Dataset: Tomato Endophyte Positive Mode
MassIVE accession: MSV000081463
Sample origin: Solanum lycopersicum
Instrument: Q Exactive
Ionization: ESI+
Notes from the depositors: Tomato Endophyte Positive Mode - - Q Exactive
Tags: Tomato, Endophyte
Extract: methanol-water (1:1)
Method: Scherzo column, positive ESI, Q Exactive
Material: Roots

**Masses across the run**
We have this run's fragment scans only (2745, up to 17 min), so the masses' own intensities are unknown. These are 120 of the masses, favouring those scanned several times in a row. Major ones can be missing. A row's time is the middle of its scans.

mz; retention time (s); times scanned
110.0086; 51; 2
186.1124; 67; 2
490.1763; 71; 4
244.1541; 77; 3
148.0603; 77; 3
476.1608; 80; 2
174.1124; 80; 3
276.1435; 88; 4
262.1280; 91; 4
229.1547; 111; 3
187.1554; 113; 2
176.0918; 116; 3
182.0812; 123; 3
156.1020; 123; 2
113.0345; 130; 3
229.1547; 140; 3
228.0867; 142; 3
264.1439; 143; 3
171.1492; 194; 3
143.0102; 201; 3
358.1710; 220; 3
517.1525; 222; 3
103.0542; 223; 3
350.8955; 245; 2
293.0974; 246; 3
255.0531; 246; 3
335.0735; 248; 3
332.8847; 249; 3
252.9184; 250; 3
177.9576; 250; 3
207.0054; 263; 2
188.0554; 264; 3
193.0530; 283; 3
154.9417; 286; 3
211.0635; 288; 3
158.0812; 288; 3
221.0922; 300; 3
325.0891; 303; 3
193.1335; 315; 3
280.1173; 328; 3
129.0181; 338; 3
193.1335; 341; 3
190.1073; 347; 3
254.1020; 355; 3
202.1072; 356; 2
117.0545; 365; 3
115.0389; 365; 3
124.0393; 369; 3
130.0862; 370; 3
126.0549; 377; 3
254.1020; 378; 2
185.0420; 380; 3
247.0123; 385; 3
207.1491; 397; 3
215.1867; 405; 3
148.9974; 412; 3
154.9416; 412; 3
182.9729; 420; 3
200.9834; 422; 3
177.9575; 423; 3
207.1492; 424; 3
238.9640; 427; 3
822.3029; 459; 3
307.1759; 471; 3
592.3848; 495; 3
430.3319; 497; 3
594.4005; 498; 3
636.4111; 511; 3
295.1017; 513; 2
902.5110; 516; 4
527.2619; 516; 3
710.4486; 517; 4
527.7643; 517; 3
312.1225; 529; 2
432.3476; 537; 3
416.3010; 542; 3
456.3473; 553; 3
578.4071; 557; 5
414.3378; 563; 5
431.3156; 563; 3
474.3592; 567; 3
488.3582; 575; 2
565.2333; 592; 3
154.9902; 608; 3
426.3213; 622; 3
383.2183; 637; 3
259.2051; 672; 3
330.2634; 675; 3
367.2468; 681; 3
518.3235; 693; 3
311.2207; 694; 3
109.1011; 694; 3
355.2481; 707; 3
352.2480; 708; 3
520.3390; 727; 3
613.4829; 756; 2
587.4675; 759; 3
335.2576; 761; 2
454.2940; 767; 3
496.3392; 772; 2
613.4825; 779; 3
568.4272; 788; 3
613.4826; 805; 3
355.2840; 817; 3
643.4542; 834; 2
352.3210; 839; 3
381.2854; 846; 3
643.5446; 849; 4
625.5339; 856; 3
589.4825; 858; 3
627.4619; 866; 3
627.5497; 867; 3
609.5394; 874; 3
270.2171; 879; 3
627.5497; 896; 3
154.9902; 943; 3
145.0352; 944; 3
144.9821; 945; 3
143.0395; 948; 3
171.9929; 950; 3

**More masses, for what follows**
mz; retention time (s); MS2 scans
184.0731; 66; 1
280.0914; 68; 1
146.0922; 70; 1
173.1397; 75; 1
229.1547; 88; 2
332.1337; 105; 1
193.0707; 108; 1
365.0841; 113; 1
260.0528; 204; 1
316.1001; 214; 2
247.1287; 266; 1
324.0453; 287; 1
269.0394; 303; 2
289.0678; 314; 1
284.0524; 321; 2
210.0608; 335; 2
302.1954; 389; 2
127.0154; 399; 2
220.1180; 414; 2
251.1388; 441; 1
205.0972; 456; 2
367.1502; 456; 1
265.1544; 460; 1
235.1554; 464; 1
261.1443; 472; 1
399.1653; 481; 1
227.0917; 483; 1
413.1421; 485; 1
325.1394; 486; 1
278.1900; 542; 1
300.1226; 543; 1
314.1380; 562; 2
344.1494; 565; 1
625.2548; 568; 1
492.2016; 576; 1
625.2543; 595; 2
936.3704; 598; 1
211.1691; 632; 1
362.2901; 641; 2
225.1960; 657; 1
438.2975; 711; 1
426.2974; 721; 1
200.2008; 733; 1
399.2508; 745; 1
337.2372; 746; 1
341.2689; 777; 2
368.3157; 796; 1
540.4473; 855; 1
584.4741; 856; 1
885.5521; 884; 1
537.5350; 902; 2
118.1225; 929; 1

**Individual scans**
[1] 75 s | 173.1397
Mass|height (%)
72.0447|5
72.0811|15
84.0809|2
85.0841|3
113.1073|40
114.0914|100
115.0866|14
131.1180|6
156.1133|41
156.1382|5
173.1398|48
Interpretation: Formula C7H16N4O, ion [M+H]+. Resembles Acetylagmatine (CC(=O)NCCCCN=C(N)N) but not peak for peak; possibly an isomer.
Annotated peaks:
- 113.1073 C6H13N2+
- 114.0914 C6H12NO+
- 115.0866 C5H11N2O+
- 131.1180 C6H15N2O+
- 156.1133 C7H14N3O+
- 173.1398 C7H17N4O+ (precursor)

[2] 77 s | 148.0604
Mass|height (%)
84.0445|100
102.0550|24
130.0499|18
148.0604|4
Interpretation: Best structure, with high confidence: glutamic acid, NC(CCC(=O)O)C(=O)O (C5H9NO4, [M+H]+).
Candidates for C5H9NO4 [M+H]+, with the chance of each:
- glutamic acid, NC(CCC(=O)O)C(=O)O: 94%
- not listed: 6%
Annotated peaks:
- 84.0445 C4H6NO+
- 102.0550 C4H8NO2+
- 130.0499 C5H8NO3+
- 148.0604 C5H10NO4+ (precursor)

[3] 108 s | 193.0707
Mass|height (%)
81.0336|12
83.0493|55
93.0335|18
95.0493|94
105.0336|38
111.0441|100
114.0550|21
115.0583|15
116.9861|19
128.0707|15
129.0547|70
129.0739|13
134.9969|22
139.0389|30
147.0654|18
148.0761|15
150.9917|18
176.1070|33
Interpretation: Tentatively Quinic acid, O=C(O)C1(O)CC(O)C(O)C(O)C1 or a related isomer (C7H12O6, [M+H]+). Class: Organooxygen compounds.
Candidates for C7H12O6 [M+H]+, with the chance of each:
- Quinic acid, O=C(O)C1(O)CC(O)C(O)C(O)C1: 45%
- [(3R,5R)-1,3,4,5-tetrahydroxycyclohexyl] formate, O=COC1(O)CC(O)C(O)C(O)C1: 10%
- 1,2,2,3-tetrahydroxycyclohexane-1-carboxylic acid, O=C(O)C1(O)CCCC(O)C1(O)O: 4%
- not listed: 41%
Annotated peaks:
- 81.0336 C5H5O+
- 83.0493 C5H7O+
- 93.0335 C6H5O+
- 95.0493 C6H7O+
- 111.0441 C6H7O2+
- 129.0547 C6H9O3+
- 139.0389 C7H7O3+
- 147.0654 C6H11O4+

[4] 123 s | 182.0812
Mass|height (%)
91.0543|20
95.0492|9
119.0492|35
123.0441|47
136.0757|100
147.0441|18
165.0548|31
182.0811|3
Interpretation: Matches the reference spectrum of Tyrosine. Formula C9H11NO3, ion [M+H]+, structure NC(Cc1ccc(O)cc1)C(=O)O.
Annotated peaks:
- 91.0543 C7H7+
- 95.0492 C6H7O+
- 119.0492 C8H7O+
- 123.0441 C7H7O2+
- 136.0757 C8H10NO+
- 147.0441 C9H7O2+
- 165.0548 C9H9O3+
- 182.0811 C9H12NO3+ (precursor)

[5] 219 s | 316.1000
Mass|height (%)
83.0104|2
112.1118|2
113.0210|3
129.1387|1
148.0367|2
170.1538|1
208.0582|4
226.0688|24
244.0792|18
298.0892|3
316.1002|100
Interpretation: Putatively N-Acetylmuramic Acid (C11H19NO8, [M+Na]+): CC(=O)NC1C(O)OC(CO)C(O)C1OC(C)C(=O)O.
Annotated peaks:
- 83.0104 C2H4NaO2+
- 113.0210 C3H6NaO3+
- 148.0367 C6H7NNaO2+
- 208.0582 C8H11NNaO4+
- 226.0688 C8H13NNaO5+
- 244.0792 C8H15NNaO6+
- 298.0892 C11H17NNaO7+
- 316.1002 C11H19NNaO8+ (precursor)

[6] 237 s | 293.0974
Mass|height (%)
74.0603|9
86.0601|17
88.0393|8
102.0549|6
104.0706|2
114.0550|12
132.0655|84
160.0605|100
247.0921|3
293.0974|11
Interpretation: Neutral formula C10H16N2O8 ([M+H]+); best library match EDTA, SMILES C(C(=O)O)N(CCN(CC(=O)O)CC(=O)O)CC(=O)O.
Annotated peaks:
- 74.0603 C3H8NO+
- 86.0601 C4H8NO+
- 88.0393 C3H6NO2+
- 102.0549 C4H8NO2+
- 104.0706 C4H10NO2+
- 114.0550 C5H8NO2+
- 132.0655 C5H10NO3+
- 160.0605 C6H10NO4+ (piece *CCN(CC(=O)O)CC(=O)O)
- 247.0921 C9H15N2O6+
- 293.0974 C10H17N2O8+ (precursor)

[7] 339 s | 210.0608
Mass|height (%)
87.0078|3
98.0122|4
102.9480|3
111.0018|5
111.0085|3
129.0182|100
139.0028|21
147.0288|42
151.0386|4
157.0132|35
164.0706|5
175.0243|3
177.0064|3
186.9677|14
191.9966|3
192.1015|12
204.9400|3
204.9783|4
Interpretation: Likely Citric acid, O=C(O)CC(O)(CC(=O)O)C(=O)O (C6H8O7, [M+NH4]+).
Candidates for C6H8O7 [M+NH4]+, with the chance of each:
- Citric acid, O=C(O)CC(O)(CC(=O)O)C(=O)O: 90%
- not listed: 10%
Annotated peaks:
- 129.0182 C5H5O4+
- 147.0288 C5H7O5+
- 157.0132 C6H5O5+

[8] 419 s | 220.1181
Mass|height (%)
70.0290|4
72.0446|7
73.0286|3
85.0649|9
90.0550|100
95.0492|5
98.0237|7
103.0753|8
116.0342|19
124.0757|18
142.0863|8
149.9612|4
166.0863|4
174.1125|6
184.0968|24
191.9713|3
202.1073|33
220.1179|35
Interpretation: [M+H]+ of pantothenic acid (C9H17NO5); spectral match. CC(C)(CO)C(O)C(=O)NCCC(=O)O.
Annotated peaks:
- 70.0290 C3H4NO+
- 72.0446 C3H6NO+
- 73.0286 C3H5O2+
- 85.0649 C5H9O+
- 90.0550 C3H8NO2+
- 95.0492 C6H7O+
- 98.0237 C4H4NO2+
- 103.0753 C5H11O2+ (piece *C(O)C(C)(C)CO)
- 116.0342 C4H6NO3+ (piece *C(=O)NCCC(=O)O)
- 124.0757 C7H10NO+
- 142.0863 C7H12NO2+
- 166.0863 C9H12NO2+
- 174.1125 C8H16NO3+
- 184.0968 C9H14NO3+
- 202.1073 C9H16NO4+
- 220.1179 C9H18NO5+ (precursor)

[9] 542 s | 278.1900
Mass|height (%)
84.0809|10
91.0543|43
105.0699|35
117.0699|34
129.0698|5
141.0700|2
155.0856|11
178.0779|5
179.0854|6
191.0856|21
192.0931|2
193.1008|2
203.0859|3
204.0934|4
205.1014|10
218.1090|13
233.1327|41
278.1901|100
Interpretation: Amitriptyline, C20H23N, [M+H]+, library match (level 2). SMILES CN(C)CCC=C1c2ccccc2CCc2ccccc21.
Annotated peaks:
- 84.0809 C5H10N+
- 91.0543 C7H7+ benzyl/tropylium
- 105.0699 C8H9+
- 117.0699 C9H9+
- 129.0698 C10H9+
- 141.0700 C11H9+
- 155.0856 C12H11+
- 178.0779 C14H10+•
- 179.0854 C14H11+
- 191.0856 C15H11+
- 193.1008 C15H13+
- 205.1014 C16H13+ (piece *C=C1c2ccccc2CCc2ccccc21)
- 218.1090 C17H14+•
- 233.1327 C18H17+
- 278.1901 C20H24N+ (precursor)

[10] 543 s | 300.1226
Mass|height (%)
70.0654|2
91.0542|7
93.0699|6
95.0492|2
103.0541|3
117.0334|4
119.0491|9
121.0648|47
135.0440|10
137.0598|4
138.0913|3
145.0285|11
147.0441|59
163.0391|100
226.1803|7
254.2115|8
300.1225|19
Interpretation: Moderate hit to n-trans-caffeoyltyramine, O=C(C=Cc1ccc(O)c(O)c1)NCCc1ccc(O)cc1; C17H17NO4 as [M+H]+. The formula is firmer than the structure.
Annotated peaks:
- 91.0542 C7H7+
- 93.0699 C7H9+
- 95.0492 C6H7O+
- 103.0541 C8H7+
- 117.0334 C8H5O+
- 121.0648 C8H9O+
- 135.0440 C8H7O2+
- 138.0913 C8H12NO+
- 145.0285 C9H5O2+
- 163.0391 C9H7O3+
- 300.1225 C17H18NO4+ (precursor)

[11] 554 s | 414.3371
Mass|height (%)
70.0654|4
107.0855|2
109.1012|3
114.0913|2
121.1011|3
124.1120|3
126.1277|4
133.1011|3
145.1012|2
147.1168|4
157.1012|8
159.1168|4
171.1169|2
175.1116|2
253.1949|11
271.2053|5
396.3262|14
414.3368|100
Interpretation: [M+H]+ of Solasodine (C27H43NO2); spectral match. CC1CCC2(NC1)OC1CC3C4CC=C5CC(O)CCC5(C)C4CCC3(C)C1C2C.
Annotated peaks:
- 70.0654 C4H8N+
- 107.0855 C8H11+
- 109.1012 C8H13+
- 114.0913 C6H12NO+
- 121.1011 C9H13+
- 124.1120 C8H14N+
- 126.1277 C8H16N+
- 133.1011 C10H13+
- 145.1012 C11H13+
- 147.1168 C11H15+
- 157.1012 C12H13+
- 159.1168 C12H15+
- 171.1169 C13H15+
- 175.1116 C12H15O+
- 253.1949 C19H25+
- 271.2053 C19H27O+
- 396.3262 C27H42NO+
- 414.3368 C27H44NO2+ (precursor)

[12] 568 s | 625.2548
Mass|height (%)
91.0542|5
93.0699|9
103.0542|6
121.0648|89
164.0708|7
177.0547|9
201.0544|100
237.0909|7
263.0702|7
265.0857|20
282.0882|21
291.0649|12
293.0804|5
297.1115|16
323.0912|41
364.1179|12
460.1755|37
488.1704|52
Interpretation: Tentatively Cannabisin D, COc1cc(C2c3cc(O)c(OC)cc3C=C(C(=O)NCCc3ccc(O)cc3)C2C(=O)NCCc2ccc(O)cc2)ccc1O or a related isomer (C36H36N2O8, [M+H]+).
Candidates for C36H36N2O8 [M+H]+, with the chance of each:
- Cannabisin D, COc1cc(C2c3cc(O)c(OC)cc3C=C(C(=O)NCCc3ccc(O)cc3)C2C(=O)NCCc2ccc(O)cc2)ccc1O: 32%
- COc1cc(C2c3cc(O)c(OC)cc3C(=CC(=O)NCCc3ccc(O)cc3)C2C(=O)NCCc2ccc(O)cc2)ccc1O: 8%
- Grossamide or its isomer, COc1cc(C2Oc3c(OC)cc(C=CC(=O)NCCc4ccc(O)cc4)cc3C2C(=O)NCCc2ccc(O)cc2)ccc1O: 6%
- Heliotropamide, COc1cc(C=C2C(=O)N(CCc3ccc(O)cc3)C(c3ccc(O)c(OC)c3)C2C(=O)NCCc2ccc(O)cc2)ccc1O: 3%
- COc1cc(C=C(C(=O)NCCc2ccc(O)cc2)C(=Cc2ccc(O)c(OC)c2)C(=O)NCCc2ccc(O)cc2)ccc1O: 3%
- not listed: 48%
Annotated peaks:
- 91.0542 C7H7+
- 93.0699 C7H9+
- 103.0542 C8H7+
- 121.0648 C8H9O+
- 164.0708 C9H10NO2+
- 177.0547 C10H9O3+
- 201.0544 C12H9O3+
- 237.0909 C16H13O2+
- 263.0702 C17H11O3+
- 265.0857 C17H13O3+
- 282.0882 C17H14O4+•
- 291.0649 C18H11O4+
- 293.0804 C18H13O4+
- 297.1115 C18H17O4+
- 323.0912 C19H15O5+
- 364.1179 C21H18NO5+
- 460.1755 C27H26NO6+
- 488.1704 C28H26NO7+

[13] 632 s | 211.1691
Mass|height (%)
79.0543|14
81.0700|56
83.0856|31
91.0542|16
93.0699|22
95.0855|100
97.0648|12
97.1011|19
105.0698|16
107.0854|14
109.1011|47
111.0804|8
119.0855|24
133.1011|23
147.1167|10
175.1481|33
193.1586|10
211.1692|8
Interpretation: Likely the lipid FA 13:1;O (C13H24O3, [M+H-H2O]+).
Annotated peaks:
- 79.0543 C6H7+
- 81.0700 C6H9+
- 83.0856 C6H11+
- 91.0542 C7H7+
- 93.0699 C7H9+
- 95.0855 C7H11+
- 97.0648 C6H9O+
- 97.1011 C7H13+
- 105.0698 C8H9+
- 107.0854 C8H11+
- 109.1011 C8H13+
- 111.0804 C7H11O+
- 133.1011 C10H13+
- 147.1167 C11H15+
- 175.1481 C13H19+
- 193.1586 C13H21O+
- 211.1692 C13H23O2+ (precursor)

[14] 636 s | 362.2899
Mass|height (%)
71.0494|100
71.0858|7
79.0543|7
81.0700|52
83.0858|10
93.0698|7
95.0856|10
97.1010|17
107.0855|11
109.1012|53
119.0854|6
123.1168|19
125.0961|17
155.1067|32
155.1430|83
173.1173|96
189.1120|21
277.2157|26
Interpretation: A weak lead: FA 19:1;O3, C19H36O5, [M+NH4]+.
Annotated peaks:
- 71.0494 C4H7O+
- 71.0858 C5H11+
- 79.0543 C6H7+
- 81.0700 C6H9+
- 83.0858 C6H11+
- 93.0698 C7H9+
- 95.0856 C7H11+
- 97.1010 C7H13+
- 107.0855 C8H11+
- 109.1012 C8H13+
- 119.0854 C9H11+
- 123.1168 C9H15+
- 125.0961 C8H13O+
- 155.1067 C9H15O2+
- 155.1430 C10H19O+
- 173.1173 C9H17O3+
- 189.1120 C9H17O4+
- 277.2157 C18H29O2+

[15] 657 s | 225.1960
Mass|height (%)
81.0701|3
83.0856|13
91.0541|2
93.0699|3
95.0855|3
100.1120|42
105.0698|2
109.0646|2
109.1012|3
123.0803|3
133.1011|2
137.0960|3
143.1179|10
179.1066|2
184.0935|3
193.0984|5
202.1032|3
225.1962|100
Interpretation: Tentatively Dicyclohexylurea, O=C(NC1CCCCC1)NC1CCCCC1 (C13H24N2O, [M+H]+).
Candidates for C13H24N2O [M+H]+, with the chance of each:
- Dicyclohexylurea, O=C(NC1CCCCC1)NC1CCCCC1: 68%
- not listed: 32%
Annotated peaks:
- 81.0701 C6H9+
- 83.0856 C6H11+
- 91.0541 C7H7+
- 93.0699 C7H9+
- 95.0855 C7H11+
- 100.1120 C6H14N+
- 105.0698 C8H9+
- 109.0646 C7H9O+
- 109.1012 C8H13+
- 123.0803 C8H11O+
- 133.1011 C10H13+
- 137.0960 C9H13O+
- 143.1179 C7H15N2O+
- 225.1962 C13H25N2O+ (precursor)

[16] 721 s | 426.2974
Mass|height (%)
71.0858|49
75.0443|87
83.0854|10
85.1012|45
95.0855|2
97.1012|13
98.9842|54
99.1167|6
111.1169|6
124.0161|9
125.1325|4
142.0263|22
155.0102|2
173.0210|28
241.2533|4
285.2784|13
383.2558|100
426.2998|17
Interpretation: A weak lead: LPE O-15:0, C20H44NO6P, [M+H]+.
Annotated peaks:
- 71.0858 C5H11+
- 75.0443 C3H7O2+
- 83.0854 C6H11+
- 85.1012 C6H13+
- 97.1012 C7H13+
- 98.9842 H4O4P+
- 99.1167 C7H15+
- 111.1169 C8H15+
- 124.0161 C2H7NO3P+
- 142.0263 C2H9NO4P+
- 173.0210 C3H10O6P+
- 285.2784 C18H37O2+
- 383.2558 C18H40O6P+
- 426.2998 C20H45NO6P+ (precursor)

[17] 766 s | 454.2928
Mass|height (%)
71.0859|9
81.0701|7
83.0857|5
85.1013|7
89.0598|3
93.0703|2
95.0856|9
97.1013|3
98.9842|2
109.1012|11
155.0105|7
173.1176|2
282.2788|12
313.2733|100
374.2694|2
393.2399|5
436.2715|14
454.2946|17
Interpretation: Lipid: LPE 16:0 (C21H44NO7P, [M+H]+).
Annotated peaks:
- 71.0859 C5H11+
- 81.0701 C6H9+
- 83.0857 C6H11+
- 85.1013 C6H13+
- 95.0856 C7H11+
- 109.1012 C8H13+
- 155.0105 C3H8O5P+
- 282.2788 C18H36NO+
- 313.2733 C19H37O3+
- 393.2399 C19H38O6P+
- 454.2946 C21H45NO7P+ (precursor)

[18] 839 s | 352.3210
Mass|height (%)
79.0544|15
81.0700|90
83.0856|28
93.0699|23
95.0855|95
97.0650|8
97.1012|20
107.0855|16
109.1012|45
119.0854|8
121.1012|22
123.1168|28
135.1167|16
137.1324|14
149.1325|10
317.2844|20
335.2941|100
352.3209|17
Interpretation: A weak lead: FA 22:3, C22H38O2, [M+NH4]+.
Annotated peaks:
- 79.0544 C6H7+
- 81.0700 C6H9+
- 83.0856 C6H11+
- 93.0699 C7H9+
- 95.0855 C7H11+
- 97.0650 C6H9O+
- 97.1012 C7H13+
- 107.0855 C8H11+
- 109.1012 C8H13+
- 119.0854 C9H11+
- 121.1012 C9H13+
- 123.1168 C9H15+
- 135.1167 C10H15+
- 137.1324 C10H17+
- 149.1325 C11H17+
- 317.2844 C22H37O+
- 335.2941 C22H39O2+
- 352.3209 C22H42NO2+ (precursor)

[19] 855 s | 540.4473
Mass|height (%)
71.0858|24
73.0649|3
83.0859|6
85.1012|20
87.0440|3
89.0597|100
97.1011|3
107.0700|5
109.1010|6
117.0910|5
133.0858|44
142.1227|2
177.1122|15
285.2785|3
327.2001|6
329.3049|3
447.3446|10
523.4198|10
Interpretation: Tentatively CCCCCCCCCCCCCCOCCOCCOCCOCCOCCOCCOCCO or a related isomer (C28H58O8, [M+NH4]+).
Annotated peaks:
- 71.0858 C5H11+
- 83.0859 C6H11+
- 85.1012 C6H13+
- 107.0700 C4H11O3+
- 109.1010 C8H13+
- 117.0910 C6H13O2+
- 327.2001 C14H31O8+
- 523.4198 C28H59O8+

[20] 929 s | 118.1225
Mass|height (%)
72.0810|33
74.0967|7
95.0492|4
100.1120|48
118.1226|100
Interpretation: Best structure, with high confidence: N,N-Diethylethanolamine, CCN(CC)CCO (C6H15NO, [M+H]+).
Candidates for C6H15NO [M+H]+, with the chance of each:
- N,N-Diethylethanolamine, CCN(CC)CCO: 95%
- not listed: 5%
Annotated peaks:
- 72.0810 C4H10N+
- 74.0967 C4H12N+
- 100.1120 C6H14N+
- 118.1226 C6H16NO+ (precursor)

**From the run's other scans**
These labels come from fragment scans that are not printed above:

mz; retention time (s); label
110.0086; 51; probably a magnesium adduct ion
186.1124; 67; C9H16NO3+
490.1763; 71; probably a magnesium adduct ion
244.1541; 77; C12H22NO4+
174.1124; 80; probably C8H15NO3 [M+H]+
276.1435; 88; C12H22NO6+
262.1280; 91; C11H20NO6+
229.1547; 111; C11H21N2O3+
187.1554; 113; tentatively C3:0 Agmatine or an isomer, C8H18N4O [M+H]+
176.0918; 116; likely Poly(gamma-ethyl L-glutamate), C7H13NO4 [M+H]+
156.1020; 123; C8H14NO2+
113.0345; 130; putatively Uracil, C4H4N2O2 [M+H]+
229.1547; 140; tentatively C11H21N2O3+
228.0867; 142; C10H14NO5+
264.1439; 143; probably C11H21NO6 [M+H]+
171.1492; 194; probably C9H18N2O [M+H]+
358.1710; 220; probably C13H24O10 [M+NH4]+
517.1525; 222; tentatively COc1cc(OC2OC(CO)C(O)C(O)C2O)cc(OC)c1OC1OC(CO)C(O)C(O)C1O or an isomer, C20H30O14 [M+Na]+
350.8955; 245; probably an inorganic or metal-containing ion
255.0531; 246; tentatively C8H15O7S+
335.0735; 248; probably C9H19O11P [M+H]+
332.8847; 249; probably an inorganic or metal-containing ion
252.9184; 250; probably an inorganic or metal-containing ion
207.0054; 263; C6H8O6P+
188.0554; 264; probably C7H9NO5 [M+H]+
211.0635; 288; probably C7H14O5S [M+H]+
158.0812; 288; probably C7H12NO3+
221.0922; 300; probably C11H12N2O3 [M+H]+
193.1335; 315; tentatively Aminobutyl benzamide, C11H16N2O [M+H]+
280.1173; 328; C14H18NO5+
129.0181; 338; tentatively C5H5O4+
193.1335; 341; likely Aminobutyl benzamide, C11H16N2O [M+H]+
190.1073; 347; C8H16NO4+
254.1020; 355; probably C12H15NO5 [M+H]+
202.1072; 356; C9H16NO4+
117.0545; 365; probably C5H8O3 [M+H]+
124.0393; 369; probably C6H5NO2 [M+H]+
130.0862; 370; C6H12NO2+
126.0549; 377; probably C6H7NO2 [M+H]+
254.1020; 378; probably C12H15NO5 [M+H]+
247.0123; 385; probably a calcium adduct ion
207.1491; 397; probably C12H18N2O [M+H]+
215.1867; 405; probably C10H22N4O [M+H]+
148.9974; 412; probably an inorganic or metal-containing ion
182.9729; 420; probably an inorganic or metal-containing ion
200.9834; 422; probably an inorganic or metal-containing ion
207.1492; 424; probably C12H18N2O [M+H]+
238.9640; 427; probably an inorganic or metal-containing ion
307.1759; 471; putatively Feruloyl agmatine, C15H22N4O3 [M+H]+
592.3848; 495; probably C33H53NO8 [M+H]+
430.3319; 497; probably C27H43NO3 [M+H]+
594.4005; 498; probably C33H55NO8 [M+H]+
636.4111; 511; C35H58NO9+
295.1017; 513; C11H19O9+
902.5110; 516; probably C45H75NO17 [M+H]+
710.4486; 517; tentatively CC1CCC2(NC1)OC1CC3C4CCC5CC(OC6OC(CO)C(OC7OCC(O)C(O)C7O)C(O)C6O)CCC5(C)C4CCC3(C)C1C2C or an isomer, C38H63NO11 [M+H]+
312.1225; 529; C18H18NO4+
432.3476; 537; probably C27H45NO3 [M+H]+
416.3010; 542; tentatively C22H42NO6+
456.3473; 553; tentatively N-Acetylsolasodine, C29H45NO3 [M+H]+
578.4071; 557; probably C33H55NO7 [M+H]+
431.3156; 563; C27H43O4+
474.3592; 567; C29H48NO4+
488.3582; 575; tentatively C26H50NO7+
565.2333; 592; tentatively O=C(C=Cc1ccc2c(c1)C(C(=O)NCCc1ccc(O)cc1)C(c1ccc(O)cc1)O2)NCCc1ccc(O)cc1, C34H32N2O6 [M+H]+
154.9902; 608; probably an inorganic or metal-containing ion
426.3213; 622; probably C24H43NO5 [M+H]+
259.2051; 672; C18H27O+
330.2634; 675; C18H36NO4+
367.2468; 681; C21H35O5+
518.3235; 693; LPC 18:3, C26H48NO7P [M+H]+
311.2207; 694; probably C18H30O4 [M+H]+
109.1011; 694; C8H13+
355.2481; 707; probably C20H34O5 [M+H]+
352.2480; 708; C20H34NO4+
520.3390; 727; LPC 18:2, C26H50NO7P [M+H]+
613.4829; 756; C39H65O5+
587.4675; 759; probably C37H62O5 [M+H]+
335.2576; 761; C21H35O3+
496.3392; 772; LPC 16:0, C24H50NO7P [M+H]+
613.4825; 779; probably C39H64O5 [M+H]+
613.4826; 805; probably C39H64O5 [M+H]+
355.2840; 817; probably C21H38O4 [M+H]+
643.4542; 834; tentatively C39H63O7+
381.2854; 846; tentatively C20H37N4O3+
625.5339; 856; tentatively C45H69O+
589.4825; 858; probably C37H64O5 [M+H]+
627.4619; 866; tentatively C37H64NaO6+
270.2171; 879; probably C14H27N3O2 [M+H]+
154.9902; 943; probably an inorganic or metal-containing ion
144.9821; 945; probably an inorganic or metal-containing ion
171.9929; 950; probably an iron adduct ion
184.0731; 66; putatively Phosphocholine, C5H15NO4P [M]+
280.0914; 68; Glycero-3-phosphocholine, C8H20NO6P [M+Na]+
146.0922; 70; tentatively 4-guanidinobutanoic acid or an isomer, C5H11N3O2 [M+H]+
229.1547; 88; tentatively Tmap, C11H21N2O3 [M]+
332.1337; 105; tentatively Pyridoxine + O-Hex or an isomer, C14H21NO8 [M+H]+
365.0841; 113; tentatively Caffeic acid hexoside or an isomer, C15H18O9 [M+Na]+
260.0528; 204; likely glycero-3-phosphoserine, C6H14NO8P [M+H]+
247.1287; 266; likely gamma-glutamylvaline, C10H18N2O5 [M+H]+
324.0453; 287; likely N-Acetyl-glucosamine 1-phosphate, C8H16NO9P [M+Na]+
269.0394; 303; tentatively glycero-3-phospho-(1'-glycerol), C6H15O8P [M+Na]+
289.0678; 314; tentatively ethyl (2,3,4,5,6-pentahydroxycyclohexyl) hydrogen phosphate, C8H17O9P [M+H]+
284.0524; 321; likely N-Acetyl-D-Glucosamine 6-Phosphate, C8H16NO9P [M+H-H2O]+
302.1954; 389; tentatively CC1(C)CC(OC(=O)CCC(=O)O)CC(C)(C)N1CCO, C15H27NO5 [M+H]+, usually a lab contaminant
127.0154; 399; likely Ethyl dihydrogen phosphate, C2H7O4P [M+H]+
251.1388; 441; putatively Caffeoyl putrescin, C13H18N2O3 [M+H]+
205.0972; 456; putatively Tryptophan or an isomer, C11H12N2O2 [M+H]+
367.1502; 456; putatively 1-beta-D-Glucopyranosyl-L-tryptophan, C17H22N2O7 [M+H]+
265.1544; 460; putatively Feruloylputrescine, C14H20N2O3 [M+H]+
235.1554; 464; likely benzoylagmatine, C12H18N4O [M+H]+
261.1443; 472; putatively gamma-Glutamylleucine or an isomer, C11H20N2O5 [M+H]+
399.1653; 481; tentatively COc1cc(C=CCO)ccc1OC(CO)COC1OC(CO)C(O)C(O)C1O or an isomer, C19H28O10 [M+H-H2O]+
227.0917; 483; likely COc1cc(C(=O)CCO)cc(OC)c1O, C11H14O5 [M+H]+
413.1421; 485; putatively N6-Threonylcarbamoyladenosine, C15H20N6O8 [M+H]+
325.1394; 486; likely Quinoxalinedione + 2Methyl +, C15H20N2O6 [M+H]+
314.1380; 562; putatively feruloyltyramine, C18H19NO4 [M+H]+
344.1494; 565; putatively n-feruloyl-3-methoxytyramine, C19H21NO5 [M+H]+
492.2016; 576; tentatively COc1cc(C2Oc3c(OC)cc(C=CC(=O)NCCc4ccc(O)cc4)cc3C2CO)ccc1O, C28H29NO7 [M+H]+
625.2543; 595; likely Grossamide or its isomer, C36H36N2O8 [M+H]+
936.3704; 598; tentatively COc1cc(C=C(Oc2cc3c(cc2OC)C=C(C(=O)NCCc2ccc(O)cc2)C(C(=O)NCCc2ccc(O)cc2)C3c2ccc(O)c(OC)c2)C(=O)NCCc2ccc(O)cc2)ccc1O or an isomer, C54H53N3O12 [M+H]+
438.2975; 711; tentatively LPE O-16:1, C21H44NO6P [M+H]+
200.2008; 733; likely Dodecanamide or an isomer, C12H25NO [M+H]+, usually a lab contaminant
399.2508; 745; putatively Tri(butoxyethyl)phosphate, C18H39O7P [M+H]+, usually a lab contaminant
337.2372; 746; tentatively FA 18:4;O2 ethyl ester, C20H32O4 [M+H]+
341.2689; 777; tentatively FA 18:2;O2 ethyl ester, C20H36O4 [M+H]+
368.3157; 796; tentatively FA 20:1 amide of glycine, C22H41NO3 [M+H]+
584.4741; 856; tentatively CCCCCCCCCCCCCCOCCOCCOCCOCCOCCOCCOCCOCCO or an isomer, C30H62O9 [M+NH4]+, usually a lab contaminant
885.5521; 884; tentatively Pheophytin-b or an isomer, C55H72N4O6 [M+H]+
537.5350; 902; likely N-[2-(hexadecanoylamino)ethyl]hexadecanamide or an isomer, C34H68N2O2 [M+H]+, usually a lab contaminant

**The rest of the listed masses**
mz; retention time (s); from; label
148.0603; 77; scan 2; glutamic acid, C5H9NO4 [M+H]+
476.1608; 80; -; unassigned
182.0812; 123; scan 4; putatively Tyrosine, C9H11NO3 [M+H]+
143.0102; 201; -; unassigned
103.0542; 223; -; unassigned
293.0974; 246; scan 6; putatively EDTA, C10H16N2O8 [M+H]+, usually a lab contaminant
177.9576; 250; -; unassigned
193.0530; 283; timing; probably [M+H-H2O]+ of the molecule that gives 211.0635 (C7H14O5S)
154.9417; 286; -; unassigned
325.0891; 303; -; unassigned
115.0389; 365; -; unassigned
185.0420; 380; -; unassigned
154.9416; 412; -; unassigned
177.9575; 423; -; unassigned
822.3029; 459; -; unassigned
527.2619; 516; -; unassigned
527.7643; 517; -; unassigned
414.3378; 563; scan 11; putatively Solasodine, C27H43NO2 [M+H]+
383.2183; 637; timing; probably [M+K]+ of the molecule that gives 362.2901 (tentatively FA 19:1;O3)
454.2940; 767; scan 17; LPE 16:0, C21H44NO7P [M+H]+
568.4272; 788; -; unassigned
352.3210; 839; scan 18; tentatively FA 22:3, C22H38O2 [M+NH4]+
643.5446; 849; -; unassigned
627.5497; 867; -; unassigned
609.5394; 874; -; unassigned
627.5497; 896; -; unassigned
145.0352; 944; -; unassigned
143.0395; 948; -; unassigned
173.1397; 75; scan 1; tentatively Acetylagmatine or an isomer, C7H16N4O [M+H]+
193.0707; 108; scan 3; tentatively Quinic acid or an isomer, C7H12O6 [M+H]+
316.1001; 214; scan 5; putatively N-Acetylmuramic Acid, C11H19NO8 [M+Na]+
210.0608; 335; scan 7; likely Citric acid, C6H8O7 [M+NH4]+
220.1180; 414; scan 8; putatively pantothenic acid, C9H17NO5 [M+H]+
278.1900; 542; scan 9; putatively Amitriptyline, C20H23N [M+H]+
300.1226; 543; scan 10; tentatively n-trans-caffeoyltyramine or an isomer, C17H17NO4 [M+H]+
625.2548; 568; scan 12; tentatively Cannabisin D or an isomer, C36H36N2O8 [M+H]+
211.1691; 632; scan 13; likely FA 13:1;O, C13H24O3 [M+H-H2O]+
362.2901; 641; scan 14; tentatively FA 19:1;O3, C19H36O5 [M+NH4]+
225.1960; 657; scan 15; tentatively Dicyclohexylurea, C13H24N2O [M+H]+, usually a lab contaminant
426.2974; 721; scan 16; tentatively LPE O-15:0, C20H44NO6P [M+H]+
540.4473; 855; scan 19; tentatively CCCCCCCCCCCCCCOCCOCCOCCOCCOCCOCCOCCO or an isomer, C28H58O8 [M+NH4]+, usually a lab contaminant
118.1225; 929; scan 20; N,N-Diethylethanolamine, C6H15NO [M+H]+, usually a lab contaminant

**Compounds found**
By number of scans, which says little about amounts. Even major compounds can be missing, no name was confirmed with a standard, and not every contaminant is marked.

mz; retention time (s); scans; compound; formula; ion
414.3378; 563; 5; putatively Solasodine; C27H43NO2; [M+H]+
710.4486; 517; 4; tentatively CC1CCC2(NC1)OC1CC3C4CCC5CC(OC6OC(CO)C(OC7OCC(O)C(O)C7O)C(O)C6O)CCC5(C)C4CCC3(C)C1C2C or an isomer; C38H63NO11; [M+H]+
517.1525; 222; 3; tentatively COc1cc(OC2OC(CO)C(O)C(O)C2O)cc(OC)c1OC1OC(CO)C(O)C(O)C1O or an isomer; C20H30O14; [M+Na]+
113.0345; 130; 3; putatively Uracil; C4H4N2O2; [M+H]+
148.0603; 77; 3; glutamic acid; C5H9NO4; [M+H]+
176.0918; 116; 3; likely Poly(gamma-ethyl L-glutamate); C7H13NO4; [M+H]+
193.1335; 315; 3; tentatively Aminobutyl benzamide; C11H16N2O; [M+H]+
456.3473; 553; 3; tentatively N-Acetylsolasodine; C29H45NO3; [M+H]+
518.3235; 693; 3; LPC 18:3; C26H48NO7P; [M+H]+
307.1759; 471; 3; putatively Feruloyl agmatine; C15H22N4O3; [M+H]+
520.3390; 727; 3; LPC 18:2; C26H50NO7P; [M+H]+
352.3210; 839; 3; tentatively FA 22:3; C22H38O2; [M+NH4]+
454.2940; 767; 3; LPE 16:0; C21H44NO7P; [M+H]+
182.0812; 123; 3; putatively Tyrosine; C9H11NO3; [M+H]+
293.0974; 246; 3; putatively EDTA, usually a lab contaminant; C10H16N2O8; [M+H]+
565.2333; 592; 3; tentatively O=C(C=Cc1ccc2c(c1)C(C(=O)NCCc1ccc(O)cc1)C(c1ccc(O)cc1)O2)NCCc1ccc(O)cc1; C34H32N2O6; [M+H]+
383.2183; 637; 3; tentatively FA 19:1;O3; C19H36O5; probably [M+K]+
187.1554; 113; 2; tentatively C3:0 Agmatine or an isomer; C8H18N4O; [M+H]+
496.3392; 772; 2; LPC 16:0; C24H50NO7P; [M+H]+
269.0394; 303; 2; tentatively glycero-3-phospho-(1'-glycerol); C6H15O8P; [M+Na]+
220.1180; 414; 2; putatively pantothenic acid; C9H17NO5; [M+H]+
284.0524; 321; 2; likely N-Acetyl-D-Glucosamine 6-Phosphate; C8H16NO9P; [M+H-H2O]+
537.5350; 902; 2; likely N-[2-(hexadecanoylamino)ethyl]hexadecanamide or an isomer, usually a lab contaminant; C34H68N2O2; [M+H]+
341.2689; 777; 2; tentatively FA 18:2;O2 ethyl ester; C20H36O4; [M+H]+
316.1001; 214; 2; putatively N-Acetylmuramic Acid; C11H19NO8; [M+Na]+
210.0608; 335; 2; likely Citric acid; C6H8O7; [M+NH4]+
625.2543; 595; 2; likely Grossamide or its isomer; C36H36N2O8; [M+H]+
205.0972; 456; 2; putatively Tryptophan or an isomer; C11H12N2O2; [M+H]+
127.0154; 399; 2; likely Ethyl dihydrogen phosphate; C2H7O4P; [M+H]+
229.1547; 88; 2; tentatively Tmap; C11H21N2O3; [M]+
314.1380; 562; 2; putatively feruloyltyramine; C18H19NO4; [M+H]+
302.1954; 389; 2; tentatively CC1(C)CC(OC(=O)CCC(=O)O)CC(C)(C)N1CCO, usually a lab contaminant; C15H27NO5; [M+H]+
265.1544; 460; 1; putatively Feruloylputrescine; C14H20N2O3; [M+H]+
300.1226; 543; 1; tentatively n-trans-caffeoyltyramine or an isomer; C17H17NO4; [M+H]+
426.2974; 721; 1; tentatively LPE O-15:0; C20H44NO6P; [M+H]+
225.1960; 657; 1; tentatively Dicyclohexylurea, usually a lab contaminant; C13H24N2O; [M+H]+
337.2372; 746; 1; tentatively FA 18:4;O2 ethyl ester; C20H32O4; [M+H]+
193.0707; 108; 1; tentatively Quinic acid or an isomer; C7H12O6; [M+H]+
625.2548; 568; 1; tentatively Cannabisin D or an isomer; C36H36N2O8; [M+H]+
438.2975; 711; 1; tentatively LPE O-16:1; C21H44NO6P; [M+H]+
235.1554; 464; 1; likely benzoylagmatine; C12H18N4O; [M+H]+
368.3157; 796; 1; tentatively FA 20:1 amide of glycine; C22H41NO3; [M+H]+
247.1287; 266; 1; likely gamma-glutamylvaline; C10H18N2O5; [M+H]+
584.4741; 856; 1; tentatively CCCCCCCCCCCCCCOCCOCCOCCOCCOCCOCCOCCOCCO or an isomer, usually a lab contaminant; C30H62O9; [M+NH4]+
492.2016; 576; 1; tentatively COc1cc(C2Oc3c(OC)cc(C=CC(=O)NCCc4ccc(O)cc4)cc3C2CO)ccc1O; C28H29NO7; [M+H]+
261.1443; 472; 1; putatively gamma-Glutamylleucine or an isomer; C11H20N2O5; [M+H]+
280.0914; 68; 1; Glycero-3-phosphocholine; C8H20NO6P; [M+Na]+
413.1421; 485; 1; putatively N6-Threonylcarbamoyladenosine; C15H20N6O8; [M+H]+
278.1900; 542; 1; putatively Amitriptyline; C20H23N; [M+H]+
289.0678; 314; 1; tentatively ethyl (2,3,4,5,6-pentahydroxycyclohexyl) hydrogen phosphate; C8H17O9P; [M+H]+
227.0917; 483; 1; likely COc1cc(C(=O)CCO)cc(OC)c1O; C11H14O5; [M+H]+
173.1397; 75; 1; tentatively Acetylagmatine or an isomer; C7H16N4O; [M+H]+
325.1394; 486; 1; likely Quinoxalinedione + 2Methyl +; C15H20N2O6; [M+H]+
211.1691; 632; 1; likely FA 13:1;O; C13H24O3; [M+H-H2O]+
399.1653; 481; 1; tentatively COc1cc(C=CCO)ccc1OC(CO)COC1OC(CO)C(O)C(O)C1O or an isomer; C19H28O10; [M+H-H2O]+
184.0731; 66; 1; putatively Phosphocholine; C5H15NO4P; [M]+
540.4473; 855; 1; tentatively CCCCCCCCCCCCCCOCCOCCOCCOCCOCCOCCOCCO or an isomer, usually a lab contaminant; C28H58O8; [M+NH4]+
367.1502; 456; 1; putatively 1-beta-D-Glucopyranosyl-L-tryptophan; C17H22N2O7; [M+H]+
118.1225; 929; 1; N,N-Diethylethanolamine, usually a lab contaminant; C6H15NO; [M+H]+
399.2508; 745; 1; putatively Tri(butoxyethyl)phosphate, usually a lab contaminant; C18H39O7P; [M+H]+
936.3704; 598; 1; tentatively COc1cc(C=C(Oc2cc3c(cc2OC)C=C(C(=O)NCCc2ccc(O)cc2)C(C(=O)NCCc2ccc(O)cc2)C3c2ccc(O)c(OC)c2)C(=O)NCCc2ccc(O)cc2)ccc1O or an isomer; C54H53N3O12; [M+H]+
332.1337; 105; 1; tentatively Pyridoxine + O-Hex or an isomer; C14H21NO8; [M+H]+
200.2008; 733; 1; likely Dodecanamide or an isomer, usually a lab contaminant; C12H25NO; [M+H]+
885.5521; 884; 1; tentatively Pheophytin-b or an isomer; C55H72N4O6; [M+H]+
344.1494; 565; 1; putatively n-feruloyl-3-methoxytyramine; C19H21NO5; [M+H]+
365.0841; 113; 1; tentatively Caffeic acid hexoside or an isomer; C15H18O9; [M+Na]+
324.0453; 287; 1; likely N-Acetyl-glucosamine 1-phosphate; C8H16NO9P; [M+Na]+
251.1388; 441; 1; putatively Caffeoyl putrescin; C13H18N2O3; [M+H]+
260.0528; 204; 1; likely glycero-3-phosphoserine; C6H14NO8P; [M+H]+
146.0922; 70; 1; tentatively 4-guanidinobutanoic acid or an isomer; C5H11N3O2; [M+H]+